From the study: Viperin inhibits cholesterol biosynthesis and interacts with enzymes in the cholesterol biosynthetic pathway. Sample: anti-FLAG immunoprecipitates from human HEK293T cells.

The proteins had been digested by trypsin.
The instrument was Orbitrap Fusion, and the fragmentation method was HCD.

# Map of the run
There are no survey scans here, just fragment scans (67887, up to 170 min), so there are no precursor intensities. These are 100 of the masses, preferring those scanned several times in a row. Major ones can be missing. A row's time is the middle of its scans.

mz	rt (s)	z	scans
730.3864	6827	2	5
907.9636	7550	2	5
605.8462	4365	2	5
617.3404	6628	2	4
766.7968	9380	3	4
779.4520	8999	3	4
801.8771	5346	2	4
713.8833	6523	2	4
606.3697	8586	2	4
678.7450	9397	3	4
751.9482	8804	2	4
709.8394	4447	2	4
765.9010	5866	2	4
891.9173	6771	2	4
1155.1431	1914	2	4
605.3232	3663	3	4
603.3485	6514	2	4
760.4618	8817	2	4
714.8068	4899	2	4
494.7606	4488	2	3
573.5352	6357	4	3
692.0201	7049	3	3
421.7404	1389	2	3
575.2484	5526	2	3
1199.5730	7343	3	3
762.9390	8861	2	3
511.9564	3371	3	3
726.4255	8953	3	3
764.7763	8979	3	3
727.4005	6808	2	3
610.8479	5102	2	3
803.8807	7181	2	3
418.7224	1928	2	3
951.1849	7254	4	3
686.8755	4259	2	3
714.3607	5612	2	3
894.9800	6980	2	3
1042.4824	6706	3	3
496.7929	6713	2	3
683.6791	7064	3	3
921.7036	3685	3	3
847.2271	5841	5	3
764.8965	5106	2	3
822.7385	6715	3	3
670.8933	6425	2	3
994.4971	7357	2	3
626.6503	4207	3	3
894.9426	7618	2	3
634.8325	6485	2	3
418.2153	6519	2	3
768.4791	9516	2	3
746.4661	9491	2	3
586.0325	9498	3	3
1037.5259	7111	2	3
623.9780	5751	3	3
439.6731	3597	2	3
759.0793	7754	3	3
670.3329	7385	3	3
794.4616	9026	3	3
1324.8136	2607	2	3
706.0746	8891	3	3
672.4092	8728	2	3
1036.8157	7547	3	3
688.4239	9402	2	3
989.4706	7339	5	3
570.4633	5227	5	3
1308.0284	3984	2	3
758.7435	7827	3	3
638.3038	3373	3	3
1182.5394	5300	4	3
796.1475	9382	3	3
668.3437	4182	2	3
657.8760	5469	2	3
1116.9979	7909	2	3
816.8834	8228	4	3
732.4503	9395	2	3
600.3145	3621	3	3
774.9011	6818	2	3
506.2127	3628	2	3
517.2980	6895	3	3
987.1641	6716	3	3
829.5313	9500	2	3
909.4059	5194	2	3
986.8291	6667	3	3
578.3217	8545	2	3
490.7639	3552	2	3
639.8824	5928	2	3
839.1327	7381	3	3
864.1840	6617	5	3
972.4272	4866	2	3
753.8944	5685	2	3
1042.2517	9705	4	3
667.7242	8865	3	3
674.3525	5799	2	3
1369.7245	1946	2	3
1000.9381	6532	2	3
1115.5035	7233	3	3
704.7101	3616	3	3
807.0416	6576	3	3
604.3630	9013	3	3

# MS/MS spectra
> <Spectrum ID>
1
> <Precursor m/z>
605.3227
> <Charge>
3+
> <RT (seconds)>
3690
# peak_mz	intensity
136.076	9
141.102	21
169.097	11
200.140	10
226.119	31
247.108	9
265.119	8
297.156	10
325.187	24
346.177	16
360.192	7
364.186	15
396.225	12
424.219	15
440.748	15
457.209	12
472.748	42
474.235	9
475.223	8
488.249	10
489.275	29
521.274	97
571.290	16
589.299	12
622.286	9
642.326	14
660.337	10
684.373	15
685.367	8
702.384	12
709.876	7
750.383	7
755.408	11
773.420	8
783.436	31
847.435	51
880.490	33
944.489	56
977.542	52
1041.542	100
Labelled peaks: y5 at 622.29; y6 at 750.38; y7 at 847.44; y7^2 at 424.22; y8 at 944.49; y8^2 at 472.75; y9 at 1041.54; y9^2 at 521.27; y12^2 at 709.88; b2 at 169.10; b3 at 297.16; b4 at 396.23; b6 at 660.34; b7 at 773.42; y2-18 at 200.14; y7-64 at 783.44; y8-64 at 880.49; y8-64^2 at 440.75; y9-64 at 977.54; y9-64^2 at 489.28; b6-18 at 642.33; b7-18 at 755.41; a2 at 141.10; PQ internal at 226.12; YT-18 internal at 247.11; YT internal at 265.12; PQV internal at 325.19; VYT-18 internal at 346.18; VYT internal at 364.19; PQVY internal at 488.25; PQVYT internal at 589.30; PQVYTI internal at 702.38; immonium Y at 136.08
Proposed sequence: APQVYTIPPPKEQM[Oxidation]AK
Estimated probability: 99%
Could also be: none

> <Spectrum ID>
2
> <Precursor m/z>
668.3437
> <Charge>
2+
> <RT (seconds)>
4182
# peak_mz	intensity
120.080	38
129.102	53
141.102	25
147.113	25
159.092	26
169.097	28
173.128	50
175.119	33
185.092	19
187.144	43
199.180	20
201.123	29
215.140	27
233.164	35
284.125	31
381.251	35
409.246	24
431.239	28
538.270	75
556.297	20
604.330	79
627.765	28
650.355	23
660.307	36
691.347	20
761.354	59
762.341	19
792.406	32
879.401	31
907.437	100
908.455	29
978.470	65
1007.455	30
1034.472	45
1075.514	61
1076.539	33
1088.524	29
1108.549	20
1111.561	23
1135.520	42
Labelled peaks: y1 at 147.11; y6 at 604.33; y8 at 792.41; y9 at 907.44; y10 at 978.47; y11 at 1075.51; y11^2 at 538.27; b11 at 1088.52; y1-18 at 129.10; a2 at 233.16; PAD internal at 284.13; immonium F at 120.08
Proposed sequence: LFPADTSPSTATK
Estimated probability: 99%
Could also be: none
Protein: Zinc finger CCHC domain-containing protein 8 (ZCCHC8, Q6NZY4)

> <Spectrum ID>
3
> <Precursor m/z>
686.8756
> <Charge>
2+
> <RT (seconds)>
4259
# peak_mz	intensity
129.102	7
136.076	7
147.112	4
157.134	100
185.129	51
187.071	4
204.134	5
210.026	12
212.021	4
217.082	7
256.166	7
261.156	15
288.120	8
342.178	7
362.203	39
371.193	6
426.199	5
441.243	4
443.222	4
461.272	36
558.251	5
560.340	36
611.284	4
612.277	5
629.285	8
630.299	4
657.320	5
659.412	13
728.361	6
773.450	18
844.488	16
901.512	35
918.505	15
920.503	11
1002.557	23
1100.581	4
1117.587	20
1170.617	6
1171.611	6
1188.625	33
Labelled peaks: y1 at 147.11; y2 at 204.13; y3 at 261.16; y4 at 362.20; y5 at 461.27; y6 at 560.34; y7 at 659.41; y8 at 773.45; y9 at 844.49; y10 at 901.51; y11 at 1002.56; y12 at 1117.59; y13 at 1188.63; b2 at 185.13; b3 at 256.17; b4 at 371.19; y1-18 at 129.10; y13-18 at 1170.62; a2 at 157.13; AD internal at 187.07; DT internal at 217.08; ADT internal at 288.12; GANV internal at 342.18; y13-18 isotope at 1171.61
Proposed sequence: AIADTGANVVVTGGK
Estimated probability: 99%
Could also be: none
Protein: T-complex protein 1 subunit theta (CCT8, P50990)

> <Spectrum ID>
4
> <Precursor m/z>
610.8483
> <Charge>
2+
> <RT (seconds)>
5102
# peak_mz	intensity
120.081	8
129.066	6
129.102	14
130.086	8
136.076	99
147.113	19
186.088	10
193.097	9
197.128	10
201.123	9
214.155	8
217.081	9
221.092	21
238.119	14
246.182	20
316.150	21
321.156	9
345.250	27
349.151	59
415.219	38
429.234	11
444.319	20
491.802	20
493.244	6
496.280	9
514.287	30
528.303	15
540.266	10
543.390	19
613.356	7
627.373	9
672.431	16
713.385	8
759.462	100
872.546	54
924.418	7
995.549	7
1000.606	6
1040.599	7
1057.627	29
Labelled peaks: y1 at 147.11; y2 at 246.18; y3 at 345.25; y4 at 444.32; y5 at 543.39; y6 at 672.43; y7 at 759.46; y8 at 872.55; y9 at 1000.61; y10 at 1057.63; b2 at 221.09; b3 at 349.15; y1-18 at 129.10; y1-17 at 130.09; y9-18^2 at 491.80; y10-17 at 1040.60; a2 at 193.10; a3 at 321.16; GQ internal at 186.09; IS internal at 201.12; SE internal at 217.08; SEV internal at 316.15; SEVV internal at 415.22; ISEV internal at 429.23; immonium Y at 136.08
Proposed sequence: YGQISEVVVVK
Estimated probability: 99%
Could also be: none
Protein: Cold-inducible RNA-binding protein (CIRBP, Q14011)

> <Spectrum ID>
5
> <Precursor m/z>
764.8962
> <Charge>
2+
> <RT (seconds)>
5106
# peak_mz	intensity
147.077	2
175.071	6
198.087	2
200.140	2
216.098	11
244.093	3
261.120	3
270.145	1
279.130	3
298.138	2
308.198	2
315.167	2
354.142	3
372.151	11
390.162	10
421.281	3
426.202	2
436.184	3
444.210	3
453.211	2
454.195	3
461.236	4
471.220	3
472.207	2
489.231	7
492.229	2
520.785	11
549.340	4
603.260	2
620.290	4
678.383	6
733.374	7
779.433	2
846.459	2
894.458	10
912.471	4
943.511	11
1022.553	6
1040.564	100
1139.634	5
Labelled peaks: y4 at 492.23; y5 at 620.29; y6 at 733.37; y7 at 846.46; y8 at 943.51; y9 at 1040.56; y9^2 at 520.79; y10 at 1139.63; b2 at 175.07; b4 at 390.16; b5 at 489.23; y5-17 at 603.26; y9-18 at 1022.55; b3-18 at 244.09; b4-18 at 372.15; b5-18 at 471.22; b5-17 at 472.21; a2 at 147.08; a5 at 461.24; SQ-18 internal at 198.09; SQ internal at 216.10; PPI internal at 308.20; SQV internal at 315.17; PPIL internal at 421.28; PPILQ internal at 549.34; PPILQE internal at 678.38
Proposed sequence: SSSQVPPILQETDK
Estimated probability: 99%
Could also be: none
Protein: Protein LYRIC (MTDH, Q86UE4)

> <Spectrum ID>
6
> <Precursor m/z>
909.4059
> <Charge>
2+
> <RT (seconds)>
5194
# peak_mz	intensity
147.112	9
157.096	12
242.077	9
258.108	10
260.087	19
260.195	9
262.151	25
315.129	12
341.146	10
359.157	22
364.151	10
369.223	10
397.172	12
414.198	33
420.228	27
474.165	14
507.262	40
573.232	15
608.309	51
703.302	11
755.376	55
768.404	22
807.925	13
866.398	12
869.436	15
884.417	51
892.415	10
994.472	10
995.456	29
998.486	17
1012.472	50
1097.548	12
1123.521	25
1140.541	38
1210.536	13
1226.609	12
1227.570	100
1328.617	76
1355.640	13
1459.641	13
Labelled peaks: y1 at 147.11; y2 at 260.20; y3 at 420.23; y4 at 507.26; y5 at 608.31; y6 at 755.38; y7 at 884.42; y8 at 1012.47; y9 at 1140.54; y10 at 1227.57; y11 at 1328.62; y12 at 1459.64; b2 at 157.10; b4 at 359.16; y7-18 at 866.40; y8-18 at 994.47; y8-17 at 995.46; y9-17 at 1123.52; y10-17 at 1210.54; b4-18 at 341.15; b6-18 at 573.23; GSD-18 internal at 242.08; QE internal at 258.11; GSD internal at 260.09
Proposed sequence: VGSDMTSQQEFTSC[Carbamidomethyl]LK
Estimated probability: 99%
Could also be: none
Protein: Peroxisomal biogenesis factor 19 (PEX19, P40855)
Further peaks fit a co-eluting peptide: SFEVEEVETPNSTPPR, charge 2, m/z 909.43; its peaks: b3 at 364.15; y3 at 369.22; y7 at 768.40; y9 at 998.49; y11 at 1226.61; y12 at 1355.64

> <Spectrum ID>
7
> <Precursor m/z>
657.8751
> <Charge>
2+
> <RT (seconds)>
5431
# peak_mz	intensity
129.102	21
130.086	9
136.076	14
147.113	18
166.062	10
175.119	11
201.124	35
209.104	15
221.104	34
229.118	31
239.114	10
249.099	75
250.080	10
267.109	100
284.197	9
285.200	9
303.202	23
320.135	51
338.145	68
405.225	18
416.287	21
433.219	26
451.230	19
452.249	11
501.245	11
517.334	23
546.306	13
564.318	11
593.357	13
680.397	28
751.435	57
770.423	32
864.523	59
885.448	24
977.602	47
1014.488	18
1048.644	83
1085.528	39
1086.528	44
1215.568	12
Labelled peaks: y1 at 147.11; y3 at 303.20; y4 at 416.29; y5 at 517.33; y6 at 680.40; y7 at 751.44; y8 at 864.52; y9 at 977.60; y10 at 1048.64; y11^2 at 593.36; b2 at 267.11; b3 at 338.15; b4 at 451.23; b5 at 564.32; y1-18 at 129.10; y1-17 at 130.09; b2-18 at 249.10; b3-18 at 320.14; b4-18 at 433.22; b5-18 at 546.31; a2 at 239.11; HA internal at 209.10; immonium Y at 136.08
Proposed sequence: EHALLAYTLGVK
Estimated probability: 99%
Could also be: none
Protein: Elongation factor 1-alpha 1 (EEF1A1, P68104) (or a close relative)

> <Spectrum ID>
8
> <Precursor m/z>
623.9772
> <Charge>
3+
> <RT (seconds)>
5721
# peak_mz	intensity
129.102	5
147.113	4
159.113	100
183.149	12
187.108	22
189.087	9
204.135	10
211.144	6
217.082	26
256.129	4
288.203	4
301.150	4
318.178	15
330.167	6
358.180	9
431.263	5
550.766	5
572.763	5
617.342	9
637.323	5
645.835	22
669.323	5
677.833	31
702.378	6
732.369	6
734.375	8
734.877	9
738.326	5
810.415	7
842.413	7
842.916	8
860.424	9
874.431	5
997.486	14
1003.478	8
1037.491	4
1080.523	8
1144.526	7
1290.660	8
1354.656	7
Labelled peaks: y1 at 147.11; y2 at 204.14; y3 at 318.18; y4 at 431.26; y5 at 617.34; y6 at 732.37; y7 at 860.42; y8 at 997.49; y9 at 1144.53; y9^2 at 572.76; y11 at 1354.66; y11^2 at 677.83; y12^2 at 734.38; y14^2 at 842.41; b2 at 187.11; y1-18 at 129.10; y3-17 at 301.15; y9-64 at 1080.52; y11-64 at 1290.66; y11-64^2 at 645.84; y11-17^2 at 669.32; y12-64^2 at 702.38; y14-64^2 at 810.42; b3-18 at 256.13; a2 at 159.11; LP-28 internal at 183.15; SE-28 internal at 189.09; LP internal at 211.14; SE internal at 217.08; SEL internal at 330.17; PIM[Oxidation] internal at 358.18; PIM[Oxidation]HQD internal at 738.33; y12^2 isotope at 734.88; y14^2 isotope at 842.92
Proposed sequence: SVSELPIM[Oxidation]HQDWLNGK
Estimated probability: 99%
Could also be: none

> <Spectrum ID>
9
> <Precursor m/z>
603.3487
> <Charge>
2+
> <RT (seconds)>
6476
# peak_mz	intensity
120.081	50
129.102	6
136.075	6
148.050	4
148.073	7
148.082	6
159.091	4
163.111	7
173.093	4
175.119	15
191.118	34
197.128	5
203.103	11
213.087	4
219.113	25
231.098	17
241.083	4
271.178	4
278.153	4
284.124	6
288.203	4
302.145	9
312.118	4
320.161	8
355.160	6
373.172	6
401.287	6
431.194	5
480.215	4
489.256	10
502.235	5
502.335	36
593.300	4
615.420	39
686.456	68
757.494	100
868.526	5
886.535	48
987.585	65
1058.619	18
Labelled peaks: y1 at 175.12; y2 at 288.20; y3 at 401.29; y4 at 502.34; y5 at 615.42; y6 at 686.46; y7 at 757.49; y8 at 886.54; y9 at 987.59; y10 at 1058.62; b2 at 219.11; b3 at 320.16; y2-17 at 271.18; y8-18 at 868.53; b4-18 at 431.19; b5-18 at 502.24; a2 at 191.12; AT internal at 173.09; TE-28 internal at 203.10; TE-18 internal at 213.09; TE internal at 231.10; ATEA internal at 373.17; immonium F at 120.08
Proposed sequence: FATEAAITILR
Estimated probability: 99%
Could also be: none
Protein: T-complex protein 1 subunit alpha (TCP1, P17987)

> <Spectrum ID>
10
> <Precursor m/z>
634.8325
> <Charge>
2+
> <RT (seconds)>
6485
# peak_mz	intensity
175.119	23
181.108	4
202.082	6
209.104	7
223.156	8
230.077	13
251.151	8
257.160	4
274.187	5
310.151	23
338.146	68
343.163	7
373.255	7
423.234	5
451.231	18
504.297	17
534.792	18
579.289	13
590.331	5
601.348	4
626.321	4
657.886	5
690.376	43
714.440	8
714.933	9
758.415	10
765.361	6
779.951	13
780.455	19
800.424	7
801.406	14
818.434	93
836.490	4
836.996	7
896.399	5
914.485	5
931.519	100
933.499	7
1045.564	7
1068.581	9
Labelled peaks: y1 at 175.12; y2 at 274.19; y3 at 373.26; y4 at 504.30; y5 at 690.38; y6 at 818.43; y7 at 931.52; y8 at 1068.58; y8^2 at 534.79; b3 at 338.15; b4 at 451.23; b5 at 579.29; b6 at 765.36; y2-17 at 257.16; y6-17 at 801.41; y7-17 at 914.49; a3 at 310.15; a4 at 423.23; precursor-17^2 at 626.32; AH-28 internal at 181.11; AH internal at 209.10; HL-28 internal at 223.16; HL internal at 251.15
Proposed sequence: [Acetyl]-SAHLQWMVVR
Estimated probability: 99%
Could also be: none
Protein: Large ribosomal subunit protein eL28 (RPL28, P46779)

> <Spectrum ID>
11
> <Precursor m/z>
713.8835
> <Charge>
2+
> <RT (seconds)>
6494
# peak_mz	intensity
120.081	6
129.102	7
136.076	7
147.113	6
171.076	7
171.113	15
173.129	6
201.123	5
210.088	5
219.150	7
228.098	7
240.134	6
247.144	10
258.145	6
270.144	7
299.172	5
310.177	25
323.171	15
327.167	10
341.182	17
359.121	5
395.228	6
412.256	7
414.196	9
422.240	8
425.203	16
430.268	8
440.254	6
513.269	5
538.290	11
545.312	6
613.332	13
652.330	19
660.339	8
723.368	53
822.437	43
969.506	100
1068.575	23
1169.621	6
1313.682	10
Labelled peaks: y1 at 147.11; y2 at 310.18; y3 at 425.20; y4 at 538.29; y5 at 652.33; y6 at 723.37; y7 at 822.44; y8 at 969.51; y9 at 1068.58; y10 at 1169.62; y12 at 1313.68; b2 at 171.11; b3 at 258.15; y1-18 at 129.10; b3-18 at 240.13; b4-18 at 341.18; b5-18 at 440.25; TV-28 internal at 173.13; TV internal at 201.12; VF-28 internal at 219.15; VF internal at 247.14; ANL internal at 299.17; ANLD internal at 414.20; immonium F at 120.08; immonium Y at 136.08
Proposed sequence: LGSTVFVANLDYK
Estimated probability: 99%
Could also be: none
Protein: Heterogeneous nuclear ribonucleoprotein M (HNRNPM, P52272)

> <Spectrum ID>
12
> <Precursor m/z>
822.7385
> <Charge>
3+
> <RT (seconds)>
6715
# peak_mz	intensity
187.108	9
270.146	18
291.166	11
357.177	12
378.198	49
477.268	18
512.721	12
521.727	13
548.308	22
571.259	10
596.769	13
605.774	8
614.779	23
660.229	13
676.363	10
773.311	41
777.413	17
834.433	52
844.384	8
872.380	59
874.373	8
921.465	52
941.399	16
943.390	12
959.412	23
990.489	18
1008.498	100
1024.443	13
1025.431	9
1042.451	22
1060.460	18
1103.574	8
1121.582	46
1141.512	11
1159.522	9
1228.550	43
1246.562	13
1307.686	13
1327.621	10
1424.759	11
Labelled peaks: y3 at 291.17; y4 at 378.20; y5 at 477.27; y6 at 548.31; y7 at 676.36; y8 at 777.41; y9 at 834.43; y10 at 921.47; y11 at 1008.50; y12 at 1121.58; y14 at 1307.69; b5 at 660.23; b6 at 773.31; b7 at 872.38; b8 at 959.41; b9 at 1060.46; b10 at 1159.52; b11 at 1246.56; y11-18 at 990.49; y12-18 at 1103.57; b8-18 at 941.40; b9-18 at 1042.45; b9-18^2 at 521.73; b10-18 at 1141.51; b10-18^2 at 571.26; b11-18 at 1228.55; b11-18^2 at 614.78; b12-18 at 1327.62; a7 at 844.38; VS internal at 187.11
Proposed sequence: YEHDDIVSTVSVLSSGTQAVSGSK
Estimated probability: 99%
Could also be: none
Protein: Methylosome protein WDR77 (WDR77, Q9BQA1)

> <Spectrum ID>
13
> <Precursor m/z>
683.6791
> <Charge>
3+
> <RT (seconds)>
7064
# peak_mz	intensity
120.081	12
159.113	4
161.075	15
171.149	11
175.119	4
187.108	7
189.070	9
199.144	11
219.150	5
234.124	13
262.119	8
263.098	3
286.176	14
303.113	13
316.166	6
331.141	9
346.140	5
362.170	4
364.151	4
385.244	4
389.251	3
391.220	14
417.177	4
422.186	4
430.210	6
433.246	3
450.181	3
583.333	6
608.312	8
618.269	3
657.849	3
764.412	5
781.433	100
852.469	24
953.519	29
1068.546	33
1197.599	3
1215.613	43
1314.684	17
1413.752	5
Labelled peaks: y1 at 175.12; y3 at 389.25; y5 at 583.33; y7 at 781.43; y7^2 at 391.22; y8 at 852.47; y9 at 953.52; y10 at 1068.55; y11 at 1215.61; y11^2 at 608.31; y12 at 1314.68; y12^2 at 657.85; y13 at 1413.75; b2 at 189.07; b3 at 303.11; b4 at 450.18; y7-17 at 764.41; y11-18 at 1197.60; b6-18 at 618.27; a2 at 161.08; a4 at 422.19; SV-28 internal at 159.11; VV-28 internal at 171.15; SV internal at 187.11; VV internal at 199.14; NF-28 internal at 234.12; NF internal at 262.12; SVV internal at 286.18; FDT-18 internal at 346.14; VFD internal at 362.17; FDT internal at 364.15; SVVV internal at 385.24; FSVV internal at 433.25; immonium F at 120.08
Proposed sequence: GMNFSVVVFDTAPTGHTLR
Estimated probability: 99%
Could also be: none
Protein: ATPase GET3 (GET3, O43681)

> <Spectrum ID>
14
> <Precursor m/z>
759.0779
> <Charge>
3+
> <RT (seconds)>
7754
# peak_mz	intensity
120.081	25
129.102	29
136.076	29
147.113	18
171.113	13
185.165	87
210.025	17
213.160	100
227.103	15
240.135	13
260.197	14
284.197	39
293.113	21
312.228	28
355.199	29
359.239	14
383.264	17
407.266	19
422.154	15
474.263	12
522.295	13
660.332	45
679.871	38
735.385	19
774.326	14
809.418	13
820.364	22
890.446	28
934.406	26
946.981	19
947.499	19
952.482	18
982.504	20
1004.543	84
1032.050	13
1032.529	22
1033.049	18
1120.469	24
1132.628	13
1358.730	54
Labelled peaks: y1 at 147.11; y2 at 260.20; y3 at 407.27; y4 at 522.30; y9 at 1004.54; y10 at 1132.63; y12 at 1358.73; y12^2 at 679.87; y15^2 at 890.45; y16^2 at 946.98; y17^2 at 982.50; y18^2 at 1032.05; b2 at 213.16; b3 at 312.23; b4 at 383.26; y1-18 at 129.10; y13-18^2 at 735.39; a2 at 185.17; VA internal at 171.11; EP internal at 227.10; LVA internal at 284.20; YE internal at 293.11; PEK internal at 355.20; YEE internal at 422.15; immonium F at 120.08; immonium Y at 136.08
Proposed sequence: VLVALYEEPEKPNSALDFLK
Estimated probability: 99%
Could also be: none
Protein: c-Myc-binding protein (MYCBP, Q99417)

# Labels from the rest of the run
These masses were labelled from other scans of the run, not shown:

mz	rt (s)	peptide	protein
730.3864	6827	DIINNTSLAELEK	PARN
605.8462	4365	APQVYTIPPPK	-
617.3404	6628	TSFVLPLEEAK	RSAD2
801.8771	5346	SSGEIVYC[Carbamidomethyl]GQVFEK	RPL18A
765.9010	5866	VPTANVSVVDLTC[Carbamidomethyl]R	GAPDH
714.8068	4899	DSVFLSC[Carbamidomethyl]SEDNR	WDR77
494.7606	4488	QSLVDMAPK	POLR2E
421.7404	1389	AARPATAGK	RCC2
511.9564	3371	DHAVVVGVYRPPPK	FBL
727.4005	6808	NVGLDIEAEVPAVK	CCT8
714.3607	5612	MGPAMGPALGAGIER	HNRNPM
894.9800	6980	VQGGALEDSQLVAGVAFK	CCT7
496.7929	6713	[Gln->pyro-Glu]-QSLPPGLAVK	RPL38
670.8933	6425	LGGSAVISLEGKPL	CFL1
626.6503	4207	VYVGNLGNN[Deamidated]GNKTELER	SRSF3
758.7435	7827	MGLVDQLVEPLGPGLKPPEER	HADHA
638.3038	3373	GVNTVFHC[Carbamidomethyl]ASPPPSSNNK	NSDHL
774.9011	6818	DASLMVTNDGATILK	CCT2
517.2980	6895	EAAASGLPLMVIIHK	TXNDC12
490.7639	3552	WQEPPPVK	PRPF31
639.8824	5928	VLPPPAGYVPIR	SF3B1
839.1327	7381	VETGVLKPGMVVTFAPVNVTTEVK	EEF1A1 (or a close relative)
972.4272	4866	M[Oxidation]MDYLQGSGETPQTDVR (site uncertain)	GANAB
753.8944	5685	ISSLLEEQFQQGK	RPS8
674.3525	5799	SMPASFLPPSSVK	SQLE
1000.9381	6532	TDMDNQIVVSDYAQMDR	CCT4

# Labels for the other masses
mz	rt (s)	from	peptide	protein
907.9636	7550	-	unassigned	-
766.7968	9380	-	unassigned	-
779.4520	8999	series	likely an ethoxylated polymer, one of a series 44.026 Da apart in neutral mass	-
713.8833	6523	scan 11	LGSTVFVANLDYK	HNRNPM
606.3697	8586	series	likely an ethoxylated polymer, one of a series 44.026 Da apart in neutral mass	-
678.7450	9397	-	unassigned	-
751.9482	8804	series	likely an ethoxylated polymer, one of a series 44.026 Da apart in neutral mass	-
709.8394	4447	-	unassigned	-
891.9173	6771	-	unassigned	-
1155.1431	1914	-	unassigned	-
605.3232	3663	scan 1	APQVYTIPPPKEQM[Oxidation]AK	-
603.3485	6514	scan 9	FATEAAITILR	TCP1
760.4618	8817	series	likely an ethoxylated polymer, one of a series 44.026 Da apart in neutral mass	-
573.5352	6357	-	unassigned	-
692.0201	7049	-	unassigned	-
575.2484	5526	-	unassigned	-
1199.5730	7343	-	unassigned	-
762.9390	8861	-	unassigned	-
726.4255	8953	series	likely an ethoxylated polymer, one of a series 44.026 Da apart in neutral mass	-
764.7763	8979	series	likely an ethoxylated polymer, one of a series 44.026 Da apart in neutral mass	-
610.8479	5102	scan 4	YGQISEVVVVK	CIRBP
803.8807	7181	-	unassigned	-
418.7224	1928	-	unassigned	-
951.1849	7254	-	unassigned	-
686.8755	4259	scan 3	AIADTGANVVVTGGK	CCT8
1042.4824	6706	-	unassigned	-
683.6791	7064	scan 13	GMNFSVVVFDTAPTGHTLR	GET3
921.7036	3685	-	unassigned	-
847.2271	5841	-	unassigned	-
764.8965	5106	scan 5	SSSQVPPILQETDK	MTDH
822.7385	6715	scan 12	YEHDDIVSTVSVLSSGTQAVSGSK	WDR77
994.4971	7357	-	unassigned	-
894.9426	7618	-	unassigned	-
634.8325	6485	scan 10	[Acetyl]-SAHLQWMVVR	RPL28
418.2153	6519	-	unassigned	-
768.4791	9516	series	likely an ethoxylated polymer, one of a series 44.026 Da apart in neutral mass	-
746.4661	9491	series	likely an ethoxylated polymer, one of a series 44.026 Da apart in neutral mass	-
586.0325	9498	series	likely an ethoxylated polymer, one of a series 44.026 Da apart in neutral mass	-
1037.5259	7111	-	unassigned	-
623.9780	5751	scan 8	SVSELPIM[Oxidation]HQDWLNGK	-
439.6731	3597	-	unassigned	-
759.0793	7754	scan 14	VLVALYEEPEKPNSALDFLK	MYCBP
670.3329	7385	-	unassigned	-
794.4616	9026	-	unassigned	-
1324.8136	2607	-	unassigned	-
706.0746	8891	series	likely an ethoxylated polymer, one of a series 44.026 Da apart in neutral mass	-
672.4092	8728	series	likely an ethoxylated polymer, one of a series 44.026 Da apart in neutral mass	-
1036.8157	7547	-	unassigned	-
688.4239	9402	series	likely an ethoxylated polymer, one of a series 44.026 Da apart in neutral mass	-
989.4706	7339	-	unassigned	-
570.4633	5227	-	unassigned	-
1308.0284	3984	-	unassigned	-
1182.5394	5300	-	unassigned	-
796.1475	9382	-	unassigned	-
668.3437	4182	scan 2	LFPADTSPSTATK	ZCCHC8
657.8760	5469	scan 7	EHALLAYTLGVK	EEF1A1 (or a close relative)
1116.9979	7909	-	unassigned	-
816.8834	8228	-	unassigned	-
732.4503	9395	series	likely an ethoxylated polymer, one of a series 44.026 Da apart in neutral mass	-
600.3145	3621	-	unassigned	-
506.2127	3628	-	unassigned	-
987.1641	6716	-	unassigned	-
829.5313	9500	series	likely an ethoxylated polymer, one of a series 44.026 Da apart in neutral mass	-
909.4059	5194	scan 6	VGSDMTSQQEFTSC[Carbamidomethyl]LK	PEX19
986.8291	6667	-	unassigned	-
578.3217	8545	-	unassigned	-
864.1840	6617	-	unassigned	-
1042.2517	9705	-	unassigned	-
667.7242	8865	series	likely an ethoxylated polymer, one of a series 44.026 Da apart in neutral mass	-
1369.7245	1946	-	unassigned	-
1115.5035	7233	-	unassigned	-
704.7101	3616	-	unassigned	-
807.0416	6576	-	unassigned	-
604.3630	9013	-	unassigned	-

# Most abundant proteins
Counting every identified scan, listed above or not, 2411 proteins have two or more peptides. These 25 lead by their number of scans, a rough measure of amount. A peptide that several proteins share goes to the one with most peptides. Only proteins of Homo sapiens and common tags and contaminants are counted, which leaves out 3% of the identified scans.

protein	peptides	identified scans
S-adenosylmethionine-dependent nucleotide dehydratase RSAD2 (RSAD2, Q8WXG1)	96	532
Tubulin beta chain (TUBB, P07437)	80	206
DNA-dependent protein kinase catalytic subunit (PRKDC, P78527)	172	196
Fatty acid synthase (FASN, P49327)	142	171
Tubulin alpha-1B chain (TUBA1B, P68363) (or a close relative)	58	150
Heat shock 70 kDa protein 1A (HSPA1A, P0DMV8)	78	146
Elongation factor 1-alpha 1 (EEF1A1, P68104) (or a close relative)	58	126
Protein arginine N-methyltransferase 5 (PRMT5, O14744)	76	125
Heterogeneous nuclear ribonucleoprotein M (HNRNPM, P52272)	52	110
Stalled ribosome sensor GCN1 (GCN1, Q92616)	96	100
Pre-mRNA-processing-splicing factor 8 (PRPF8, Q6P2Q9)	84	89
E3 ubiquitin-protein ligase HUWE1 (HUWE1, Q7Z6Z7)	85	88
Eukaryotic translation initiation factor 3 subunit A (EIF3A, Q14152)	80	85
Serine/threonine-protein kinase mTOR (MTOR, P42345)	80	83
Filamin-A (FLNA, P21333)	79	83
Heat shock protein HSP 90-beta (HSP90AB1, P08238)	57	81
Heat shock cognate 71 kDa protein (HSPA8, P11142)	44	80
Sterol-4-alpha-carboxylate 3-dehydrogenase, decarboxylating (NSDHL, Q15738)	43	80
Cytoskeleton-associated protein 5 (CKAP5, Q14008)	76	79
E3 SUMO-protein ligase RanBP2 (RANBP2, P49792)	74	77
Talin-1 (TLN1, Q9Y490)	74	77
Heterogeneous nuclear ribonucleoprotein U (HNRNPU, Q00839)	55	77
T-complex protein 1 subunit delta (CCT4, P50991)	50	77
RNA-binding protein 39 (RBM39, Q14498)	43	77
T-complex protein 1 subunit beta (CCT2, P78371)	47	76